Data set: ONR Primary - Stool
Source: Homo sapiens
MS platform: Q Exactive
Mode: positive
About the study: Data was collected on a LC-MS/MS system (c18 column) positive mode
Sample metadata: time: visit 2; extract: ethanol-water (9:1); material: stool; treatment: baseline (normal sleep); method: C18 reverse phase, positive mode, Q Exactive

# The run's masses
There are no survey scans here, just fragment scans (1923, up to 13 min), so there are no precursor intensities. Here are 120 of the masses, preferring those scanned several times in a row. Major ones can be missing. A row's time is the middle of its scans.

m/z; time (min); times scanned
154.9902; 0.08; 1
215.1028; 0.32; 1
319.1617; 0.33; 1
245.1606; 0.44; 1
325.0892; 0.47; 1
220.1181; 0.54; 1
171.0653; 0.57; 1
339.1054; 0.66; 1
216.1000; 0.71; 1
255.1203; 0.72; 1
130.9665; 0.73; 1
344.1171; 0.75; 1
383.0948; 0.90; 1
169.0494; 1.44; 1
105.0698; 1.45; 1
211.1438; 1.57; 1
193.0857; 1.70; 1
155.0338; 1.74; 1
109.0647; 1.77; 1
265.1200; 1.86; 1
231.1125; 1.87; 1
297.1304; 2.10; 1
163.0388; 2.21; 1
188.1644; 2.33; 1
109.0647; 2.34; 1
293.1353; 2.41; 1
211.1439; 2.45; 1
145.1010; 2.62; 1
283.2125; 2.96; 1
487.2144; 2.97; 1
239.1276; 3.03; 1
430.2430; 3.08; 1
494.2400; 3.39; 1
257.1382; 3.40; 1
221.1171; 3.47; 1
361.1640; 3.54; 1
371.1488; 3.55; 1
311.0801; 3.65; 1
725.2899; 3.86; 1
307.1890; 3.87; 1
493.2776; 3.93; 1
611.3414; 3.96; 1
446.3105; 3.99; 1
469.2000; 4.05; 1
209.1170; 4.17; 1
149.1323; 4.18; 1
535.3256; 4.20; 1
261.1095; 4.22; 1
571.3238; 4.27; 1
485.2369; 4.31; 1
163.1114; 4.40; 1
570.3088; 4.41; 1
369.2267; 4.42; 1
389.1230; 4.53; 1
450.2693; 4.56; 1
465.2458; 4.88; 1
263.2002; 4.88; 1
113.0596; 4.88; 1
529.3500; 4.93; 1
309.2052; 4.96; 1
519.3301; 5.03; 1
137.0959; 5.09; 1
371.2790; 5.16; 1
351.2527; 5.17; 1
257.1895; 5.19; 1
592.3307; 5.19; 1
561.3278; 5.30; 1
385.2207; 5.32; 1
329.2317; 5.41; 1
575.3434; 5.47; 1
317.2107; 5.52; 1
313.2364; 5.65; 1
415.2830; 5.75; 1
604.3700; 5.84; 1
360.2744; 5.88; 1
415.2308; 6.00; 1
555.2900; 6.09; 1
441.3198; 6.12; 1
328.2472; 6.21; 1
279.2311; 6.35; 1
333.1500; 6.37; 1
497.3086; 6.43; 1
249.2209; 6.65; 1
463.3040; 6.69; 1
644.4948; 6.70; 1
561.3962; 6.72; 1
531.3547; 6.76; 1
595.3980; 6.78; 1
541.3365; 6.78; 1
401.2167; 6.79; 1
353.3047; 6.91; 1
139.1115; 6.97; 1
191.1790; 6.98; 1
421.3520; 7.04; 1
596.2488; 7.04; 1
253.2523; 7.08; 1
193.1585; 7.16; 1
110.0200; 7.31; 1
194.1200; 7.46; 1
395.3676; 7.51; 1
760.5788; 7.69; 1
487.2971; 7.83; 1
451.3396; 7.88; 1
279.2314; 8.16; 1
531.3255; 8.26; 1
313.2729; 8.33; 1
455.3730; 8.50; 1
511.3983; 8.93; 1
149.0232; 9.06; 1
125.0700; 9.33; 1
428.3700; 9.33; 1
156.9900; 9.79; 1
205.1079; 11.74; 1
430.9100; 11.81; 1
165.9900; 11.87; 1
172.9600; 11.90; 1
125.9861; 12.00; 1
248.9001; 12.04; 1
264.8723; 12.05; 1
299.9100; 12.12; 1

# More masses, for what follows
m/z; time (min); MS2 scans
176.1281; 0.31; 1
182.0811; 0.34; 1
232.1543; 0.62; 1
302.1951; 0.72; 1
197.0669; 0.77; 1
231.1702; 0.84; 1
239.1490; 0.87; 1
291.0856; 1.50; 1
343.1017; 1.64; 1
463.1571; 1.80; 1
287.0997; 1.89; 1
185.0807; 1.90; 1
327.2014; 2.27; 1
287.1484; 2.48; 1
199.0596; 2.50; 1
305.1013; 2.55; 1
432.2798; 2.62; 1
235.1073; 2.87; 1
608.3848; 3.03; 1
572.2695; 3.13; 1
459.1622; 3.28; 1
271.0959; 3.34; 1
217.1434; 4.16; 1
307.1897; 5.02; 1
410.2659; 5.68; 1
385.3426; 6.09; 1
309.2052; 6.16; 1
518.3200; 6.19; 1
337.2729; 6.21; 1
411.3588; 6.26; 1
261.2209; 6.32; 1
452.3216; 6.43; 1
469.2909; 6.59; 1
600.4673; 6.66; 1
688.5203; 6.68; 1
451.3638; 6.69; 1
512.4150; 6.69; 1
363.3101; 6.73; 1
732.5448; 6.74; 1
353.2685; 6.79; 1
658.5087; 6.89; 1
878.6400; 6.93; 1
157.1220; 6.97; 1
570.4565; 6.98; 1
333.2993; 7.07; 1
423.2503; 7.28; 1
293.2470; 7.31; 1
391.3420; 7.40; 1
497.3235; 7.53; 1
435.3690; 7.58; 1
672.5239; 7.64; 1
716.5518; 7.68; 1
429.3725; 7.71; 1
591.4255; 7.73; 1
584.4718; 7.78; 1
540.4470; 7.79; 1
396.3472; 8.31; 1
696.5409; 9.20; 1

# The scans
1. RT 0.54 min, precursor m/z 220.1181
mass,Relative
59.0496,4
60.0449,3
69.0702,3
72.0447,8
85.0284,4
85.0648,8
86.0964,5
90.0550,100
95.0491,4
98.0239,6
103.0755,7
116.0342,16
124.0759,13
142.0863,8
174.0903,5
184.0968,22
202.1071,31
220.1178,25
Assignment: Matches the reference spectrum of pantothenic acid. Formula C9H17NO5, ion [M+H]+, structure CC(C)(CO)C(O)C(=O)NCCC(=O)O. Class: Organooxygen compounds.
Assigned peaks:
59.0496 C3H7O+ (loss of C6H11NO4)
69.0702 C5H9+ (loss of C4H9NO5)
72.0447 C3H6NO+ (loss of C6H12O4)
85.0648 C5H9O+ (loss of C4H9NO4)
86.0964 C5H12N+ (loss of C4H6O5)
90.0550 C3H8NO2+ (loss of C6H10O3)
95.0491 C6H7O+
98.0239 C4H4NO2+
103.0755 C5H11O2+ (*C(O)C(C)(C)CO)
116.0342 C4H6NO3+ (*C(=O)NCCC(=O)O)
124.0759 C7H10NO+
142.0863 C7H12NO2+ (loss of C2H6O3)
184.0968 C9H14NO3+ (loss of 2 H2O)
202.1071 C9H16NO4+ (loss of H2O)
220.1178 C9H18NO5+ (precursor)

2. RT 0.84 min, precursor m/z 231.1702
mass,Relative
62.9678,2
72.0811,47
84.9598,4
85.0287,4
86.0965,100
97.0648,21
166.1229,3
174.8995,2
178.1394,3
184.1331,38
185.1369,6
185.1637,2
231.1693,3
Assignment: [M+H]+ of C11H22N2O3; a weak lead is ValylIsoleucine, CCC(C)C(NC(=O)C(N)C(C)C)C(=O)O or something close to it. Likely class: Carboxylic acids and derivatives.
Assigned peaks:
72.0811 C4H10N+ (loss of C7H13NO3)
86.0965 C5H12N+ (loss of C6H11NO3)
97.0648 C6H9O+ (loss of C5H14N2O2)
184.1331 C10H18NO2+ (loss of CH5NO)
231.1693 C11H23N2O3+ (precursor)

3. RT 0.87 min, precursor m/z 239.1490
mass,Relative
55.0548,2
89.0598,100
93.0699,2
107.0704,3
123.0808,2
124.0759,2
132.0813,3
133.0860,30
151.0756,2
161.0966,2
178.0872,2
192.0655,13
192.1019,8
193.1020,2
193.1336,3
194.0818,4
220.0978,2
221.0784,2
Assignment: [M+H]+ of C10H22O6; best candidate, uncertain: pentaethylene glycol, OCCOCCOCCOCCOCCO.
Possible structures for C10H22O6 [M+H]+ (probability):
pentaethylene glycol, OCCOCCOCCOCCOCCO 0.52
other 0.48
Assigned peaks:
89.0598 C4H9O2+ (loss of C6H14O4)
133.0860 C6H13O3+ (loss of C4H10O3)

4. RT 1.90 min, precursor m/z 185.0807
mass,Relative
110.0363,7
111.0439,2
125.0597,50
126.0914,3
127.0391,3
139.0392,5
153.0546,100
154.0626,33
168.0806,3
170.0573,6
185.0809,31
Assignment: [M+H]+, C9H12O4, COc1cc(O)cc(OC)c1OC, 3,4,5-Trimethoxyphenol [level 2]. Class: Benzenoids / Phenols.
Assigned peaks:
111.0439 C6H7O2+ (loss of C3H6O2)
125.0597 C7H9O2+ (loss of C2H4O2)
127.0391 C6H7O3+ (loss of C3H6O)
139.0392 C7H7O3+ (loss of C2H6O)
153.0546 C8H9O3+ (loss of CH4O)
154.0626 C8H10O3+•
185.0809 C9H13O4+ (precursor)

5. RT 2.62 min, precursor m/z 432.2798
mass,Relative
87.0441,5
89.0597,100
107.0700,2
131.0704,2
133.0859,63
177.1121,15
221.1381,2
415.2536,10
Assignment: [M+NH4]+ of C18H38O10, probably Nonaethylene glycol, OCCOCCOCCOCCOCCOCCOCCOCCOCCO. Likely class: Organooxygen compounds.
Possible structures for C18H38O10 [M+NH4]+ (probability):
Nonaethylene glycol, OCCOCCOCCOCCOCCOCCOCCOCCOCCO 0.88
other 0.12
Assigned peaks:
87.0441 C4H7O2+
89.0597 C4H9O2+ (*CCOCCO)
133.0859 C6H13O3+ (*CCOCCOCCO)
177.1121 C8H17O4+ (*CCOCCOCCOCCO)
415.2536 C18H39O10+ (loss of NH3)

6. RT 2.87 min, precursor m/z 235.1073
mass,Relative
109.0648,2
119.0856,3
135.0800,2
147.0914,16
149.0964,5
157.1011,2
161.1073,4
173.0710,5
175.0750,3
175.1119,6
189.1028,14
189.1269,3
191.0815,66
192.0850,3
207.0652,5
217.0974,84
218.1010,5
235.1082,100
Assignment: [M+H]+ of C12H14N2O3; best candidate, uncertain: 4-(2-hydroxyethyl)-6,7-dimethyl-1H-quinoxaline-2,3-dione, Cc1cc2[nH]c(=O)c(=O)n(CCO)c2cc1C.
Possible structures for C12H14N2O3 [M+H]+ (probability):
4-(2-hydroxyethyl)-6,7-dimethyl-1H-quinoxaline-2,3-dione, Cc1cc2[nH]c(=O)c(=O)n(CCO)c2cc1C 0.55
other 0.45
Assigned peaks:
147.0914 C9H11N2+ (loss of C3H4O3)
161.1073 C10H13N2+ (loss of C2H2O3)
173.0710 C10H9N2O+ (loss of C2H6O2)
189.1028 C11H13N2O+ (loss of CH2O2)
191.0815 C10H11N2O2+ (loss of C2H4O)
217.0974 C12H13N2O2+ (loss of H2O)
235.1082 C12H15N2O3+ (precursor)

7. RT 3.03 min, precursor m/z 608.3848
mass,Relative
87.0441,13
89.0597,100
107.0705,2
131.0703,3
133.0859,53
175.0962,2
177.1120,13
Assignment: [M+NH4]+ of C26H54O14. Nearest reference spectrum HO-PEG13-OH, OCCOCCOCCOCCOCCOCCOCCOCCOCCOCCOCCOCCOCCO; the fit is partial, so an isomer is as likely.
Assigned peaks:
87.0441 C4H7O2+
89.0597 C4H9O2+
133.0859 C6H13O3+
177.1120 C8H17O4+

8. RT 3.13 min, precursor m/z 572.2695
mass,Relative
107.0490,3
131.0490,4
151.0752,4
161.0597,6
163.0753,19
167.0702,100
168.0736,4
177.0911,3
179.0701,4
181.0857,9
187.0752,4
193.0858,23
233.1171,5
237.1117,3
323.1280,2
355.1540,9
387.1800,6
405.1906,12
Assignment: [M+NH4]+ of C27H38O12; a weak lead is Ssioriside, COc1cc(CC(CO)C(COC2OCC(O)C(O)C2O)Cc2cc(OC)c(O)c(OC)c2)cc(OC)c1O or something close to it. Likely class: Lignan glycosides.
Assigned peaks:
161.0597 C10H9O2+
163.0753 C10H11O2+
167.0702 C9H11O3+
181.0857 C10H13O3+
193.0858 C11H13O3+
233.1171 C14H17O3+
405.1906 C22H29O7+ (loss of C5H13NO5)

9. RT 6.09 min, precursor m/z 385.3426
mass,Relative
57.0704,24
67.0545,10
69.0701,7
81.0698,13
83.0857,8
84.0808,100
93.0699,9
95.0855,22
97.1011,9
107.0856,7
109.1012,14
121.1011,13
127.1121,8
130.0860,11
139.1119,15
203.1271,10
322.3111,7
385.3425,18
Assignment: [M+H]+ of C22H44N2O3; probably Lys-C16:0, CCCCCCCCCCCCCCCC(=O)NC(CCCCN)C(=O)O or a near isomer. Likely class: Carboxylic acids and derivatives.
Assigned peaks:
57.0704 C4H9+
67.0545 C5H7+
69.0701 C5H9+
81.0698 C6H9+
83.0857 C6H11+
84.0808 C5H10N+
93.0699 C7H9+
95.0855 C7H11+
97.1011 C7H13+
107.0856 C8H11+
109.1012 C8H13+
127.1121 C8H15O+
130.0860 C6H12NO2+
139.1119 C9H15O+
322.3111 C21H40NO+ (loss of CH5NO2)
385.3425 C22H45N2O3+ (precursor)

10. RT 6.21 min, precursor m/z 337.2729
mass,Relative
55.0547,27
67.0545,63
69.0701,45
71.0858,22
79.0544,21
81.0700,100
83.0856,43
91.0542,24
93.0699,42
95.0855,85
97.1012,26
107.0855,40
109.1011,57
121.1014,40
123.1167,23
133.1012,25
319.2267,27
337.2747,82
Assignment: A weak lead: MG 18:2, C21H38O4, [M+H-H2O]+.
Assigned peaks:
55.0547 C4H7+
67.0545 C5H7+
69.0701 C5H9+
71.0858 C5H11+
79.0544 C6H7+
81.0700 C6H9+
83.0856 C6H11+
91.0542 C7H7+
93.0699 C7H9+
95.0855 C7H11+
97.1012 C7H13+
107.0855 C8H11+
109.1011 C8H13+
123.1167 C9H15+
133.1012 C10H13+
337.2747 C21H37O3+ (precursor)

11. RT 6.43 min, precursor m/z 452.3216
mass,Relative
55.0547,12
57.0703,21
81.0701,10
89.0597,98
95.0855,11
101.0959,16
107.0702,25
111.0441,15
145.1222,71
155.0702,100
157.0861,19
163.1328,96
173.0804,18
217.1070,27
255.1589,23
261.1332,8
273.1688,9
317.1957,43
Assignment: [M+NH4]+ of C22H42O8; best candidate, uncertain: Bis[2-(2-butoxyethoxy)ethyl] hexandioate, CCCCOCCOCCOC(=O)CCCCC(=O)OCCOCCOCCCC.
Possible structures for C22H42O8 [M+NH4]+ (probability):
Bis[2-(2-butoxyethoxy)ethyl] hexandioate, CCCCOCCOCCOC(=O)CCCCC(=O)OCCOCCOCCCC 0.70
bis[2-(2-butoxyethoxy)ethyl] 2-propylpropanedioate, CCCCOCCOCCOC(=O)C(CCC)C(=O)OCCOCCOCCCC 0.03
other 0.27
Assigned peaks:
55.0547 C4H7+
57.0703 C4H9+
81.0701 C6H9+
89.0597 C4H9O2+
95.0855 C7H11+
101.0959 C6H13O+
107.0702 C4H11O3+
111.0441 C6H7O2+
145.1222 C8H17O2+
155.0702 C8H11O3+
157.0861 C8H13O3+
163.1328 C8H19O3+
173.0804 C8H13O4+
217.1070 C10H17O5+

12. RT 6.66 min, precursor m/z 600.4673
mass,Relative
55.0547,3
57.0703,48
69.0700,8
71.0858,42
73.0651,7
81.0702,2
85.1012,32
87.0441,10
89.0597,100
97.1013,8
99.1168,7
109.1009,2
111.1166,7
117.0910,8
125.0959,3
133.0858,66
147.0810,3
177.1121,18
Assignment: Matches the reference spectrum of Polidocanol. Formula C30H62O10, ion [M+NH4]+, structure O(CCOCCCCCCCCCCCC)CCOCCOCCOCCOCCOCCOCCOCCO. The spectrum does not place double bonds or branches. Compound class: Organooxygen compounds.
Assigned peaks:
55.0547 C4H7+
57.0703 C4H9+
69.0700 C5H9+
71.0858 C5H11+
73.0651 C4H9O+
85.1012 C6H13+
87.0441 C4H7O2+
89.0597 C4H9O2+
97.1013 C7H13+
99.1168 C7H15+
111.1166 C8H15+
117.0910 C6H13O2+
133.0858 C6H13O3+
177.1121 C8H17O4+

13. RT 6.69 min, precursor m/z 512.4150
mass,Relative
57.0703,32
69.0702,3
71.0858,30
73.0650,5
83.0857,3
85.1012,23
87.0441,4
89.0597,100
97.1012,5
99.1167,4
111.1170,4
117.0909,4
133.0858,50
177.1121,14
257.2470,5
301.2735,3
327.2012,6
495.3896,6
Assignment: [M+NH4]+ of C26H54O8; a weak lead is Dodecylheptaglycol, CCCCCCCCCCCCOCCOCCOCCOCCOCCOCCOCCO or something close to it. Likely class: Organooxygen compounds.
Assigned peaks:
57.0703 C4H9+
71.0858 C5H11+
73.0650 C4H9O+
85.1012 C6H13+
89.0597 C4H9O2+
97.1012 C7H13+
99.1167 C7H15+
117.0909 C6H13O2+
133.0858 C6H13O3+
177.1121 C8H17O4+
257.2470 C16H33O2+
327.2012 C14H31O8+ (loss of C12H27N)
495.3896 C26H55O8+ (loss of NH3)

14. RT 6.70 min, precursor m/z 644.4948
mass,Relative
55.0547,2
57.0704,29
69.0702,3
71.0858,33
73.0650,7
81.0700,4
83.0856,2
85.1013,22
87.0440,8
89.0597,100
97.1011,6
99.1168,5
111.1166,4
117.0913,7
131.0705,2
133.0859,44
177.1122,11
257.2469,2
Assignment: [M+NH4]+ of C32H66O11; a weak lead is CCCCCCCCCCCCOCCOCCOCCOCCOCCOCCOCCOCCOCCOCCO or something close to it. Likely class: Organooxygen compounds.
Assigned peaks:
57.0704 C4H9+
71.0858 C5H11+
73.0650 C4H9O+
81.0700 C6H9+
85.1013 C6H13+
87.0440 C4H7O2+
89.0597 C4H9O2+
97.1011 C7H13+
99.1168 C7H15+
111.1166 C8H15+
117.0913 C6H13O2+
133.0859 C6H13O3+
177.1122 C8H17O4+

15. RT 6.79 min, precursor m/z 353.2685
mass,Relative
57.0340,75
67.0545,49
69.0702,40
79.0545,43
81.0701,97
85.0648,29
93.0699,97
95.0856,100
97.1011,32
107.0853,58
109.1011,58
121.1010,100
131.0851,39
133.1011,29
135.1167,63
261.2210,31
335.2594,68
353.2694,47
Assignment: A weak lead: MG 18:3, C21H36O4, [M+H]+.
Assigned peaks:
57.0340 C3H5O+
67.0545 C5H7+
69.0702 C5H9+
79.0545 C6H7+
81.0701 C6H9+
85.0648 C5H9O+
93.0699 C7H9+
95.0856 C7H11+
97.1011 C7H13+
107.0853 C8H11+
109.1011 C8H13+
131.0851 C10H11+
133.1011 C10H13+
135.1167 C10H15+
261.2210 C18H29O+ (loss of C3H8O3)
353.2694 C21H37O4+ (precursor)

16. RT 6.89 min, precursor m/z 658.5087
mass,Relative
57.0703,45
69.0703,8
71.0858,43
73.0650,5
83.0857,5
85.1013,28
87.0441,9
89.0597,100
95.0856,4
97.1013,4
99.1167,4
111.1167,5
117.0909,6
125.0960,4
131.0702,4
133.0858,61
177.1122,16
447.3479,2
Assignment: [M+NH4]+ of C33H68O11; a weak lead is C13-Alcohol-10-ethoxylate, CCCCCCCCCCCCCOCCOCCOCCOCCOCCOCCOCCOCCOCCOCCO or something close to it. Likely class: Organooxygen compounds.
Possible structures for C33H68O11 [M+NH4]+ (probability):
C13-Alcohol-10-ethoxylate, CCCCCCCCCCCCCOCCOCCOCCOCCOCCOCCOCCOCCOCCOCCO 0.38
CC(C)CCCCCCCCCCOCCOCCOCCOCCOCCOCCOCCOCCOCCOCCO 0.04
other 0.58
Assigned peaks:
57.0703 C4H9+
69.0703 C5H9+
71.0858 C5H11+
73.0650 C4H9O+
83.0857 C6H11+
85.1013 C6H13+
87.0441 C4H7O2+
89.0597 C4H9O2+
99.1167 C7H15+
111.1167 C8H15+
117.0909 C6H13O2+
131.0702 C6H11O3+
133.0858 C6H13O3+
177.1122 C8H17O4+

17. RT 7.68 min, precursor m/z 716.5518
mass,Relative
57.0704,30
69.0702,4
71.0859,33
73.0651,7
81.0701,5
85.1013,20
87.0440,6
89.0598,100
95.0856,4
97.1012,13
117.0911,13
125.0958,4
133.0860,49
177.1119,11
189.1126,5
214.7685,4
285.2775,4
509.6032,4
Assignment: [M+NH4]+ of C36H74O12; a weak lead is CCCCCCCCCCCCCCOCCOCCOCCOCCOCCOCCOCCOCCOCCOCCOCCO or something close to it. Likely class: Organooxygen compounds.
Assigned peaks:
57.0704 C4H9+
69.0702 C5H9+
71.0859 C5H11+
73.0651 C4H9O+
81.0701 C6H9+
85.1013 C6H13+
87.0440 C4H7O2+
89.0598 C4H9O2+
97.1012 C7H13+
117.0911 C6H13O2+
125.0958 C8H13O+
133.0860 C6H13O3+
177.1119 C8H17O4+
189.1126 C9H17O4+

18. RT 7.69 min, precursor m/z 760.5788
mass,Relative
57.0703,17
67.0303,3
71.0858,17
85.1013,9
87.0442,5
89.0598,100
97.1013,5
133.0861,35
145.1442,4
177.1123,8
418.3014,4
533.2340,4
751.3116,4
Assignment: [M+NH4]+ of C38H78O13; a weak lead is CCCCCCCCCCCCCCOCCOCCOCCOCCOCCOCCOCCOCCOCCOCCOCCOCCO or something close to it. Likely class: Organooxygen compounds.
Assigned peaks:
57.0703 C4H9+
71.0858 C5H11+
85.1013 C6H13+
87.0442 C4H7O2+
89.0598 C4H9O2+
97.1013 C7H13+
133.0861 C6H13O3+
177.1123 C8H17O4+

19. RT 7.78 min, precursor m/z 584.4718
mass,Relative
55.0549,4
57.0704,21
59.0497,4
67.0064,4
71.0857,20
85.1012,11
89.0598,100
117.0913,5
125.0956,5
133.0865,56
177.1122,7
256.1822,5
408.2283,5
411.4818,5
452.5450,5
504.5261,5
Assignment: [M+NH4]+ of C30H62O9; a weak lead is CCCCCCCCCCCCCCOCCOCCOCCOCCOCCOCCOCCOCCO or something close to it. Likely class: Organooxygen compounds.
Assigned peaks:
57.0704 C4H9+
59.0497 C3H7O+
71.0857 C5H11+
85.1012 C6H13+
89.0598 C4H9O2+
117.0913 C6H13O2+
125.0956 C8H13O+
133.0865 C6H13O3+
177.1122 C8H17O4+

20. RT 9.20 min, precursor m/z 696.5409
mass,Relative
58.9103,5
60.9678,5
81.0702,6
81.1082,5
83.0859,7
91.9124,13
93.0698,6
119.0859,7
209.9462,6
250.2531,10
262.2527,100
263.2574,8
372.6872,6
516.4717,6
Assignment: Probably HexCer 34:3;O2, C40H73NO8, as [M+H]+.
Assigned peaks:
81.0702 C6H9+
83.0859 C6H11+
93.0698 C7H9+
119.0859 C9H11+
250.2531 C17H32N+
262.2527 C18H32N+

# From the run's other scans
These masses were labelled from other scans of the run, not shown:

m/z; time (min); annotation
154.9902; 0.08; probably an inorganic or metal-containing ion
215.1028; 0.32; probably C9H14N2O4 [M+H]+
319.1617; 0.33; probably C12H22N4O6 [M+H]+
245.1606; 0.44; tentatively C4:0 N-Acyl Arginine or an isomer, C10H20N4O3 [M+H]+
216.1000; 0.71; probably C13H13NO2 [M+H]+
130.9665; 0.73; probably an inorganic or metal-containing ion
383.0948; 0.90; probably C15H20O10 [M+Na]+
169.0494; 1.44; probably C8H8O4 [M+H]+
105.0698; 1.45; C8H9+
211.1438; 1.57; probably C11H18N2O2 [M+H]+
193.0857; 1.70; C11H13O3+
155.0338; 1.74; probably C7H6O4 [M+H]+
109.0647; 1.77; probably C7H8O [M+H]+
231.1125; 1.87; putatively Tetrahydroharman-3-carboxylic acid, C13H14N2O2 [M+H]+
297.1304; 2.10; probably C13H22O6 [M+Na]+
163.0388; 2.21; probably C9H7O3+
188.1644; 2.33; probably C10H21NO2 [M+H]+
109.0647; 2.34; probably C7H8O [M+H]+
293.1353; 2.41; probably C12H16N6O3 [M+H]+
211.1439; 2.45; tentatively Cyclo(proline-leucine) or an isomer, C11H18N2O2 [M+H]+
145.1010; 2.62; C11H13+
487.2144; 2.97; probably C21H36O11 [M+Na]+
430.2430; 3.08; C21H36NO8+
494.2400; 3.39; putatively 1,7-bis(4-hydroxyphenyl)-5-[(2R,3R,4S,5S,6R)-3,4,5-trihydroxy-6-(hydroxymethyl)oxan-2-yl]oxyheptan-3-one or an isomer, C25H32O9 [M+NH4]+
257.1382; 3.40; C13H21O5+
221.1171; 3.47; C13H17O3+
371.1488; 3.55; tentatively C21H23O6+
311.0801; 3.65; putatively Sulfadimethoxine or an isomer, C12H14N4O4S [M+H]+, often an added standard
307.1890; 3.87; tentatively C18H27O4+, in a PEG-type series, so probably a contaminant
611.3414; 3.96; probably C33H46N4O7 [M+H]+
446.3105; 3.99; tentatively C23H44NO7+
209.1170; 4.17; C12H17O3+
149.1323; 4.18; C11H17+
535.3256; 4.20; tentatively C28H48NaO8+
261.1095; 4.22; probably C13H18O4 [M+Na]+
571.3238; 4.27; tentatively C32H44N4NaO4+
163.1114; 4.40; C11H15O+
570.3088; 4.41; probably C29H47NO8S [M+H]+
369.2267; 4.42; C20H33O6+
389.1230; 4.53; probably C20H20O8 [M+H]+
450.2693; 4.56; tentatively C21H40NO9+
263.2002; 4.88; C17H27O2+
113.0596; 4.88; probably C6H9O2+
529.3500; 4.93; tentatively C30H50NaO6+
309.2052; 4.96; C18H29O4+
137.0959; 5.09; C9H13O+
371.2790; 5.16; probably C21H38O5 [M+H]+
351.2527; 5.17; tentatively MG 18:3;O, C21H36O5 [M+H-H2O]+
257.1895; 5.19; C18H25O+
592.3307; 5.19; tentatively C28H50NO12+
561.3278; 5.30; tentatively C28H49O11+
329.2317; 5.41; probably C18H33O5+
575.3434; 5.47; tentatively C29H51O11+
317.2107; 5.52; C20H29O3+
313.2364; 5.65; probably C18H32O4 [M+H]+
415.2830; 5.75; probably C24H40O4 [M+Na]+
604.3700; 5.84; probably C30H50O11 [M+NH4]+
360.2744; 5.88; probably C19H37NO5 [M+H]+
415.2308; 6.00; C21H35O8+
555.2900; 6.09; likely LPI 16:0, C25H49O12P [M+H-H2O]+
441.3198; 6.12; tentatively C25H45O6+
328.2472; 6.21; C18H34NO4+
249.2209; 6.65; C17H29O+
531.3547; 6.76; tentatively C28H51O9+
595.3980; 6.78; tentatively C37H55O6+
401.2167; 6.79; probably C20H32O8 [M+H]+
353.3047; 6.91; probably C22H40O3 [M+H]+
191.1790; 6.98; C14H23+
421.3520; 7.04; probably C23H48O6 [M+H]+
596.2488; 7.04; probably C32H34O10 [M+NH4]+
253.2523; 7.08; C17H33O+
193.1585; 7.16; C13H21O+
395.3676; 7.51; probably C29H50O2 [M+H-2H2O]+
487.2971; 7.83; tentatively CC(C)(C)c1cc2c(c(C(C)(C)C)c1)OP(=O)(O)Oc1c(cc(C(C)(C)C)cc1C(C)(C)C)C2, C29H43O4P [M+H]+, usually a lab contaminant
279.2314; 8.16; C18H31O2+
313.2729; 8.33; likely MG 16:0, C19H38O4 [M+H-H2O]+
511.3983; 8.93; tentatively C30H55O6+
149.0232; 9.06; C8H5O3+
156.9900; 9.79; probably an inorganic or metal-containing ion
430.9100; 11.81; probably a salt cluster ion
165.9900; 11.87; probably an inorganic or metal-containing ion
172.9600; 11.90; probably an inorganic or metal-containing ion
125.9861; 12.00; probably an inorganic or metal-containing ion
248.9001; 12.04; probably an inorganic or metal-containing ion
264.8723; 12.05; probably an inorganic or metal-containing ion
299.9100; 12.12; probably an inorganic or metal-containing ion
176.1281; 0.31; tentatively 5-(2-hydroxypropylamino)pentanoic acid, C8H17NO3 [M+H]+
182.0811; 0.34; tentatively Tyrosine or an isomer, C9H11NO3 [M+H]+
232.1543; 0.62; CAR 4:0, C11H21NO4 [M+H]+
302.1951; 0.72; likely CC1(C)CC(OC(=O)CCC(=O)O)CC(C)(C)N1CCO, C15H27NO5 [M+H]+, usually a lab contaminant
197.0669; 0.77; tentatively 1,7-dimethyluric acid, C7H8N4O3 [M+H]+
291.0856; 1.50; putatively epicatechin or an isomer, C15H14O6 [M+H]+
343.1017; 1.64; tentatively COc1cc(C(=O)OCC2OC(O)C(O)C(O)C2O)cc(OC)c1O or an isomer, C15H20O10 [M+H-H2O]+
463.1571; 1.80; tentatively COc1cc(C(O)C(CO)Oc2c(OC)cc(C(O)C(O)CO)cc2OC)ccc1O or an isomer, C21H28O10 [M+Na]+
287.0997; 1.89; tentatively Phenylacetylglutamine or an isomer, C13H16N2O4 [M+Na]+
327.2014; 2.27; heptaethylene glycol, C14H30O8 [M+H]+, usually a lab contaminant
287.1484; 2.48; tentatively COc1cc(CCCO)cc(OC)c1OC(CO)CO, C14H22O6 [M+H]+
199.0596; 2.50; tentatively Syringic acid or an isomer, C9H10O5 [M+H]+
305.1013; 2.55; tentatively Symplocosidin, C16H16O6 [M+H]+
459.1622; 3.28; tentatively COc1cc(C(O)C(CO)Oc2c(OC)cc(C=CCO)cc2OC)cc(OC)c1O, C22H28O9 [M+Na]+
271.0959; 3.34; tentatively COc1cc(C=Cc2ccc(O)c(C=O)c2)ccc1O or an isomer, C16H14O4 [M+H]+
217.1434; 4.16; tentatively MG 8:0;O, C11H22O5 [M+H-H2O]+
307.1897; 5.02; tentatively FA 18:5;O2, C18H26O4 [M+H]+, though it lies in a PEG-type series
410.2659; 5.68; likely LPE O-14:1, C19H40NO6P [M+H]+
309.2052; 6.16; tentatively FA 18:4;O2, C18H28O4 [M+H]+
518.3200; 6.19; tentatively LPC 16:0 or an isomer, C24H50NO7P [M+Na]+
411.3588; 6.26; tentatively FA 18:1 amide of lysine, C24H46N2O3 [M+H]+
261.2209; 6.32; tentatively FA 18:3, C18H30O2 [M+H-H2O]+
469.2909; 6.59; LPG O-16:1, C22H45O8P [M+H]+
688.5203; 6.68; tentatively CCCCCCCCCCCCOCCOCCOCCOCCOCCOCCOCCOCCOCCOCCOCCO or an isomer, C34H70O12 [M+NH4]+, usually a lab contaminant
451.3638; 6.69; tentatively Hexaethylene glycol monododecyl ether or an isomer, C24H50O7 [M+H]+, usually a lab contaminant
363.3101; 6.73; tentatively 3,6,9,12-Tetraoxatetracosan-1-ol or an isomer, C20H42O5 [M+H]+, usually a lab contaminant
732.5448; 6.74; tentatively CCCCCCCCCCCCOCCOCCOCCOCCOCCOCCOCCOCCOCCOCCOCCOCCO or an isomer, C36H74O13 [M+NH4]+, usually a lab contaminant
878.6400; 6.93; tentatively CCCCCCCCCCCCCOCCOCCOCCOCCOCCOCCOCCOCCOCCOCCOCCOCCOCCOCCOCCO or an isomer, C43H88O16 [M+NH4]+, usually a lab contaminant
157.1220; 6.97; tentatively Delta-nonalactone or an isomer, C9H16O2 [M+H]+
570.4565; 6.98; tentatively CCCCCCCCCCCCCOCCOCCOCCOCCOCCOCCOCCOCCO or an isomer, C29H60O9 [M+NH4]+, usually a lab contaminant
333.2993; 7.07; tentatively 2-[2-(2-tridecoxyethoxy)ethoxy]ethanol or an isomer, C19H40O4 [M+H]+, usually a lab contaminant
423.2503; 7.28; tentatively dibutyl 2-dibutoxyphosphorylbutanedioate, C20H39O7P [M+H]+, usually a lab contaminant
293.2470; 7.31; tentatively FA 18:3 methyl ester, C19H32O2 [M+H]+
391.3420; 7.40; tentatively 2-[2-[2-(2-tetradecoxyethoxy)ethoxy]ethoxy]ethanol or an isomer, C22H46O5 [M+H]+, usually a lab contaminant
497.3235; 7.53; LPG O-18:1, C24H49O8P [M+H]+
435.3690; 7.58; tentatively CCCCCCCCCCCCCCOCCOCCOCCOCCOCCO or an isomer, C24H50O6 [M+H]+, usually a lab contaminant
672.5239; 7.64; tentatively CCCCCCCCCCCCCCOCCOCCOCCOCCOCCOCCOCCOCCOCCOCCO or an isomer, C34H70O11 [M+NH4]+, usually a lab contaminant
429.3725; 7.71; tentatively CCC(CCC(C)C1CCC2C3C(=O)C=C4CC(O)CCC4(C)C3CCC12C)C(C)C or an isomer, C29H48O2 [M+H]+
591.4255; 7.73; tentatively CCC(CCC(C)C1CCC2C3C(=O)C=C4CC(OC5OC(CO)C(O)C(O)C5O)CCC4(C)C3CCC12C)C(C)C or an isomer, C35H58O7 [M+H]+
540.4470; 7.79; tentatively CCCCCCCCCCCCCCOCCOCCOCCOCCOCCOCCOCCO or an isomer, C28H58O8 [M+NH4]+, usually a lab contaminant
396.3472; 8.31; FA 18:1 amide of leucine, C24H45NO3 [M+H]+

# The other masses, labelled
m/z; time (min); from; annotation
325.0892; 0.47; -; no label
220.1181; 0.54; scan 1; putatively pantothenic acid, C9H17NO5 [M+H]+
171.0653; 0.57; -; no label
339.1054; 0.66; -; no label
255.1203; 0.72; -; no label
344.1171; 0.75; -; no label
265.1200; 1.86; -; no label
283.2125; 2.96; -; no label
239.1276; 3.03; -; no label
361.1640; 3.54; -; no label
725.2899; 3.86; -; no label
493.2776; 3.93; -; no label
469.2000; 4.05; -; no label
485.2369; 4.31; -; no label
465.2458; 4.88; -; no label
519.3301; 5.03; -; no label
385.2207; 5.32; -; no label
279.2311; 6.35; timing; probably [M+H]+ of the molecule that gives 261.2209 (tentatively FA 18:3)
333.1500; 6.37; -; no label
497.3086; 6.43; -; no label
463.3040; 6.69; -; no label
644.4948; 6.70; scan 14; tentatively CCCCCCCCCCCCOCCOCCOCCOCCOCCOCCOCCOCCOCCOCCO or an isomer, C32H66O11 [M+NH4]+, usually a lab contaminant
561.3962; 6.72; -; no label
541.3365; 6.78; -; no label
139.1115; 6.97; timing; probably [M+H-H2O]+ of the molecule that gives 157.1220 (tentatively Delta-nonalactone or an isomer)
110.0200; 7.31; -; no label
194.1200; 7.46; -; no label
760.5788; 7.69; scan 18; tentatively CCCCCCCCCCCCCCOCCOCCOCCOCCOCCOCCOCCOCCOCCOCCOCCOCCO or an isomer, C38H78O13 [M+NH4]+, usually a lab contaminant
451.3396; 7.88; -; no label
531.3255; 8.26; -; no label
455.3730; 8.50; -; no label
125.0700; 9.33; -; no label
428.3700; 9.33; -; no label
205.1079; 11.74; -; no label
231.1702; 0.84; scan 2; tentatively ValylIsoleucine or an isomer, C11H22N2O3 [M+H]+
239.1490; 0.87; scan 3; tentatively pentaethylene glycol, C10H22O6 [M+H]+, usually a lab contaminant
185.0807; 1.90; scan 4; putatively 3,4,5-Trimethoxyphenol, C9H12O4 [M+H]+
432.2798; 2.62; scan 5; likely Nonaethylene glycol, C18H38O10 [M+NH4]+, usually a lab contaminant
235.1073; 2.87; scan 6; tentatively 4-(2-hydroxyethyl)-6,7-dimethyl-1H-quinoxaline-2,3-dione, C12H14N2O3 [M+H]+
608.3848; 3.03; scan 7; tentatively HO-PEG13-OH or an isomer, C26H54O14 [M+NH4]+, usually a lab contaminant
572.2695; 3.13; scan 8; tentatively Ssioriside or an isomer, C27H38O12 [M+NH4]+
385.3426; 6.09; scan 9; likely Lys-C16:0 or an isomer, C22H44N2O3 [M+H]+
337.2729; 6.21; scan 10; tentatively MG 18:2, C21H38O4 [M+H-H2O]+
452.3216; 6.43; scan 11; tentatively Bis[2-(2-butoxyethoxy)ethyl] hexandioate, C22H42O8 [M+NH4]+, usually a lab contaminant
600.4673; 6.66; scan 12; putatively Polidocanol or an isomer, C30H62O10 [M+NH4]+, usually a lab contaminant
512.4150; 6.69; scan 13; tentatively Dodecylheptaglycol or an isomer, C26H54O8 [M+NH4]+, usually a lab contaminant
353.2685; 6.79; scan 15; tentatively MG 18:3, C21H36O4 [M+H]+
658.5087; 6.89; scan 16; tentatively C13-Alcohol-10-ethoxylate or an isomer, C33H68O11 [M+NH4]+, usually a lab contaminant
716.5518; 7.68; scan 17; tentatively CCCCCCCCCCCCCCOCCOCCOCCOCCOCCOCCOCCOCCOCCOCCOCCO or an isomer, C36H74O12 [M+NH4]+, usually a lab contaminant
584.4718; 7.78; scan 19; tentatively CCCCCCCCCCCCCCOCCOCCOCCOCCOCCOCCOCCOCCO or an isomer, C30H62O9 [M+NH4]+, usually a lab contaminant
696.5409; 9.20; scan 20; likely HexCer 34:3;O2, C40H73NO8 [M+H]+

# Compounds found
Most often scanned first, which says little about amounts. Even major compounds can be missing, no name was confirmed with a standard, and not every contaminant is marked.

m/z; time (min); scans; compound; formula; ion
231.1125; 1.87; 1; putatively Tetrahydroharman-3-carboxylic acid; C13H14N2O2; [M+H]+
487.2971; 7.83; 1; tentatively CC(C)(C)c1cc2c(c(C(C)(C)C)c1)OP(=O)(O)Oc1c(cc(C(C)(C)C)cc1C(C)(C)C)C2, usually a lab contaminant; C29H43O4P; [M+H]+
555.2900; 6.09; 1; likely LPI 16:0; C25H49O12P; [M+H-H2O]+
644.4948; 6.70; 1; tentatively CCCCCCCCCCCCOCCOCCOCCOCCOCCOCCOCCOCCOCCOCCO or an isomer, usually a lab contaminant; C32H66O11; [M+NH4]+
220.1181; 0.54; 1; putatively pantothenic acid; C9H17NO5; [M+H]+
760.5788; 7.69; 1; tentatively CCCCCCCCCCCCCCOCCOCCOCCOCCOCCOCCOCCOCCOCCOCCOCCOCCO or an isomer, usually a lab contaminant; C38H78O13; [M+NH4]+
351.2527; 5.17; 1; tentatively MG 18:3;O; C21H36O5; [M+H-H2O]+
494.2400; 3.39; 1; putatively 1,7-bis(4-hydroxyphenyl)-5-[(2R,3R,4S,5S,6R)-3,4,5-trihydroxy-6-(hydroxymethyl)oxan-2-yl]oxyheptan-3-one or an isomer; C25H32O9; [M+NH4]+
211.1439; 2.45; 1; tentatively Cyclo(proline-leucine) or an isomer; C11H18N2O2; [M+H]+
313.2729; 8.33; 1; likely MG 16:0; C19H38O4; [M+H-H2O]+
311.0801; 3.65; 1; putatively Sulfadimethoxine or an isomer, often an added standard; C12H14N4O4S; [M+H]+
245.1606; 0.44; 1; tentatively C4:0 N-Acyl Arginine or an isomer; C10H20N4O3; [M+H]+
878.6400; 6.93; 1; tentatively CCCCCCCCCCCCCOCCOCCOCCOCCOCCOCCOCCOCCOCCOCCOCCOCCOCCOCCOCCO or an isomer, usually a lab contaminant; C43H88O16; [M+NH4]+
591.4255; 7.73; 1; tentatively CCC(CCC(C)C1CCC2C3C(=O)C=C4CC(OC5OC(CO)C(O)C(O)C5O)CCC4(C)C3CCC12C)C(C)C or an isomer; C35H58O7; [M+H]+
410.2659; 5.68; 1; likely LPE O-14:1; C19H40NO6P; [M+H]+
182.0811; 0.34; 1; tentatively Tyrosine or an isomer; C9H11NO3; [M+H]+
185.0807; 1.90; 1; putatively 3,4,5-Trimethoxyphenol; C9H12O4; [M+H]+
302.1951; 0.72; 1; likely CC1(C)CC(OC(=O)CCC(=O)O)CC(C)(C)N1CCO, usually a lab contaminant; C15H27NO5; [M+H]+
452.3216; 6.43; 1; tentatively Bis[2-(2-butoxyethoxy)ethyl] hexandioate, usually a lab contaminant; C22H42O8; [M+NH4]+
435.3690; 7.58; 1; tentatively CCCCCCCCCCCCCCOCCOCCOCCOCCOCCO or an isomer, usually a lab contaminant; C24H50O6; [M+H]+
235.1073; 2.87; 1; tentatively 4-(2-hydroxyethyl)-6,7-dimethyl-1H-quinoxaline-2,3-dione; C12H14N2O3; [M+H]+
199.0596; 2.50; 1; tentatively Syringic acid or an isomer; C9H10O5; [M+H]+
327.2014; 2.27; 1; heptaethylene glycol, usually a lab contaminant; C14H30O8; [M+H]+
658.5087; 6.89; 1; tentatively C13-Alcohol-10-ethoxylate or an isomer, usually a lab contaminant; C33H68O11; [M+NH4]+
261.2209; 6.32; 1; tentatively FA 18:3; C18H30O2; [M+H-H2O]+
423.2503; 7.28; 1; tentatively dibutyl 2-dibutoxyphosphorylbutanedioate, usually a lab contaminant; C20H39O7P; [M+H]+
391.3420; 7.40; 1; tentatively 2-[2-[2-(2-tetradecoxyethoxy)ethoxy]ethoxy]ethanol or an isomer, usually a lab contaminant; C22H46O5; [M+H]+
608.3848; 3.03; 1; tentatively HO-PEG13-OH or an isomer, usually a lab contaminant; C26H54O14; [M+NH4]+
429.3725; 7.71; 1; tentatively CCC(CCC(C)C1CCC2C3C(=O)C=C4CC(O)CCC4(C)C3CCC12C)C(C)C or an isomer; C29H48O2; [M+H]+
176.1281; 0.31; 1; tentatively 5-(2-hydroxypropylamino)pentanoic acid; C8H17NO3; [M+H]+
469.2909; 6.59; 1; LPG O-16:1; C22H45O8P; [M+H]+
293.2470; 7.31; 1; tentatively FA 18:3 methyl ester; C19H32O2; [M+H]+
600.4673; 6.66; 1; putatively Polidocanol or an isomer, usually a lab contaminant; C30H62O10; [M+NH4]+
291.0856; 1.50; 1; putatively epicatechin or an isomer; C15H14O6; [M+H]+
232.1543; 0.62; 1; CAR 4:0; C11H21NO4; [M+H]+
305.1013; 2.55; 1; tentatively Symplocosidin; C16H16O6; [M+H]+
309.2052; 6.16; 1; tentatively FA 18:4;O2; C18H28O4; [M+H]+
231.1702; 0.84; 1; tentatively ValylIsoleucine or an isomer; C11H22N2O3; [M+H]+
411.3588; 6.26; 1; tentatively FA 18:1 amide of lysine; C24H46N2O3; [M+H]+
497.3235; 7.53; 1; LPG O-18:1; C24H49O8P; [M+H]+
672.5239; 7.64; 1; tentatively CCCCCCCCCCCCCCOCCOCCOCCOCCOCCOCCOCCOCCOCCOCCO or an isomer, usually a lab contaminant; C34H70O11; [M+NH4]+
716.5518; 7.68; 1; tentatively CCCCCCCCCCCCCCOCCOCCOCCOCCOCCOCCOCCOCCOCCOCCOCCO or an isomer, usually a lab contaminant; C36H74O12; [M+NH4]+
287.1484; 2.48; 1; tentatively COc1cc(CCCO)cc(OC)c1OC(CO)CO; C14H22O6; [M+H]+
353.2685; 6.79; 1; tentatively MG 18:3; C21H36O4; [M+H]+
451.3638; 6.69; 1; tentatively Hexaethylene glycol monododecyl ether or an isomer, usually a lab contaminant; C24H50O7; [M+H]+
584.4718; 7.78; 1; tentatively CCCCCCCCCCCCCCOCCOCCOCCOCCOCCOCCOCCOCCO or an isomer, usually a lab contaminant; C30H62O9; [M+NH4]+
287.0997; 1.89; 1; tentatively Phenylacetylglutamine or an isomer; C13H16N2O4; [M+Na]+
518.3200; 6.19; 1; tentatively LPC 16:0 or an isomer; C24H50NO7P; [M+Na]+
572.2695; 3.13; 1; tentatively Ssioriside or an isomer; C27H38O12; [M+NH4]+
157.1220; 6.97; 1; tentatively Delta-nonalactone or an isomer; C9H16O2; [M+H]+
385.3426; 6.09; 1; likely Lys-C16:0 or an isomer; C22H44N2O3; [M+H]+
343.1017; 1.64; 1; tentatively COc1cc(C(=O)OCC2OC(O)C(O)C(O)C2O)cc(OC)c1O or an isomer; C15H20O10; [M+H-H2O]+
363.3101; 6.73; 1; tentatively 3,6,9,12-Tetraoxatetracosan-1-ol or an isomer, usually a lab contaminant; C20H42O5; [M+H]+
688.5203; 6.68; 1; tentatively CCCCCCCCCCCCOCCOCCOCCOCCOCCOCCOCCOCCOCCOCCOCCO or an isomer, usually a lab contaminant; C34H70O12; [M+NH4]+
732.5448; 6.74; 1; tentatively CCCCCCCCCCCCOCCOCCOCCOCCOCCOCCOCCOCCOCCOCCOCCOCCO or an isomer, usually a lab contaminant; C36H74O13; [M+NH4]+
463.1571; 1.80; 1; tentatively COc1cc(C(O)C(CO)Oc2c(OC)cc(C(O)C(O)CO)cc2OC)ccc1O or an isomer; C21H28O10; [M+Na]+
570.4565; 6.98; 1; tentatively CCCCCCCCCCCCCOCCOCCOCCOCCOCCOCCOCCOCCO or an isomer, usually a lab contaminant; C29H60O9; [M+NH4]+
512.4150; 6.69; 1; tentatively Dodecylheptaglycol or an isomer, usually a lab contaminant; C26H54O8; [M+NH4]+
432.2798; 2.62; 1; likely Nonaethylene glycol, usually a lab contaminant; C18H38O10; [M+NH4]+
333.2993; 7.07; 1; tentatively 2-[2-(2-tridecoxyethoxy)ethoxy]ethanol or an isomer, usually a lab contaminant; C19H40O4; [M+H]+
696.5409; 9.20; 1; likely HexCer 34:3;O2; C40H73NO8; [M+H]+
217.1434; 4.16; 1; tentatively MG 8:0;O; C11H22O5; [M+H-H2O]+
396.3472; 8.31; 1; FA 18:1 amide of leucine; C24H45NO3; [M+H]+
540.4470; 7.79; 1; tentatively CCCCCCCCCCCCCCOCCOCCOCCOCCOCCOCCOCCO or an isomer, usually a lab contaminant; C28H58O8; [M+NH4]+
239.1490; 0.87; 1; tentatively pentaethylene glycol, usually a lab contaminant; C10H22O6; [M+H]+
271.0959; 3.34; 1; tentatively COc1cc(C=Cc2ccc(O)c(C=O)c2)ccc1O or an isomer; C16H14O4; [M+H]+
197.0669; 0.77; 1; tentatively 1,7-dimethyluric acid; C7H8N4O3; [M+H]+
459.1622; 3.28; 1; tentatively COc1cc(C(O)C(CO)Oc2c(OC)cc(C=CCO)cc2OC)cc(OC)c1O; C22H28O9; [M+Na]+
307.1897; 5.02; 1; tentatively FA 18:5;O2; C18H26O4; [M+H]+
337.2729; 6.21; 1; tentatively MG 18:2; C21H38O4; [M+H-H2O]+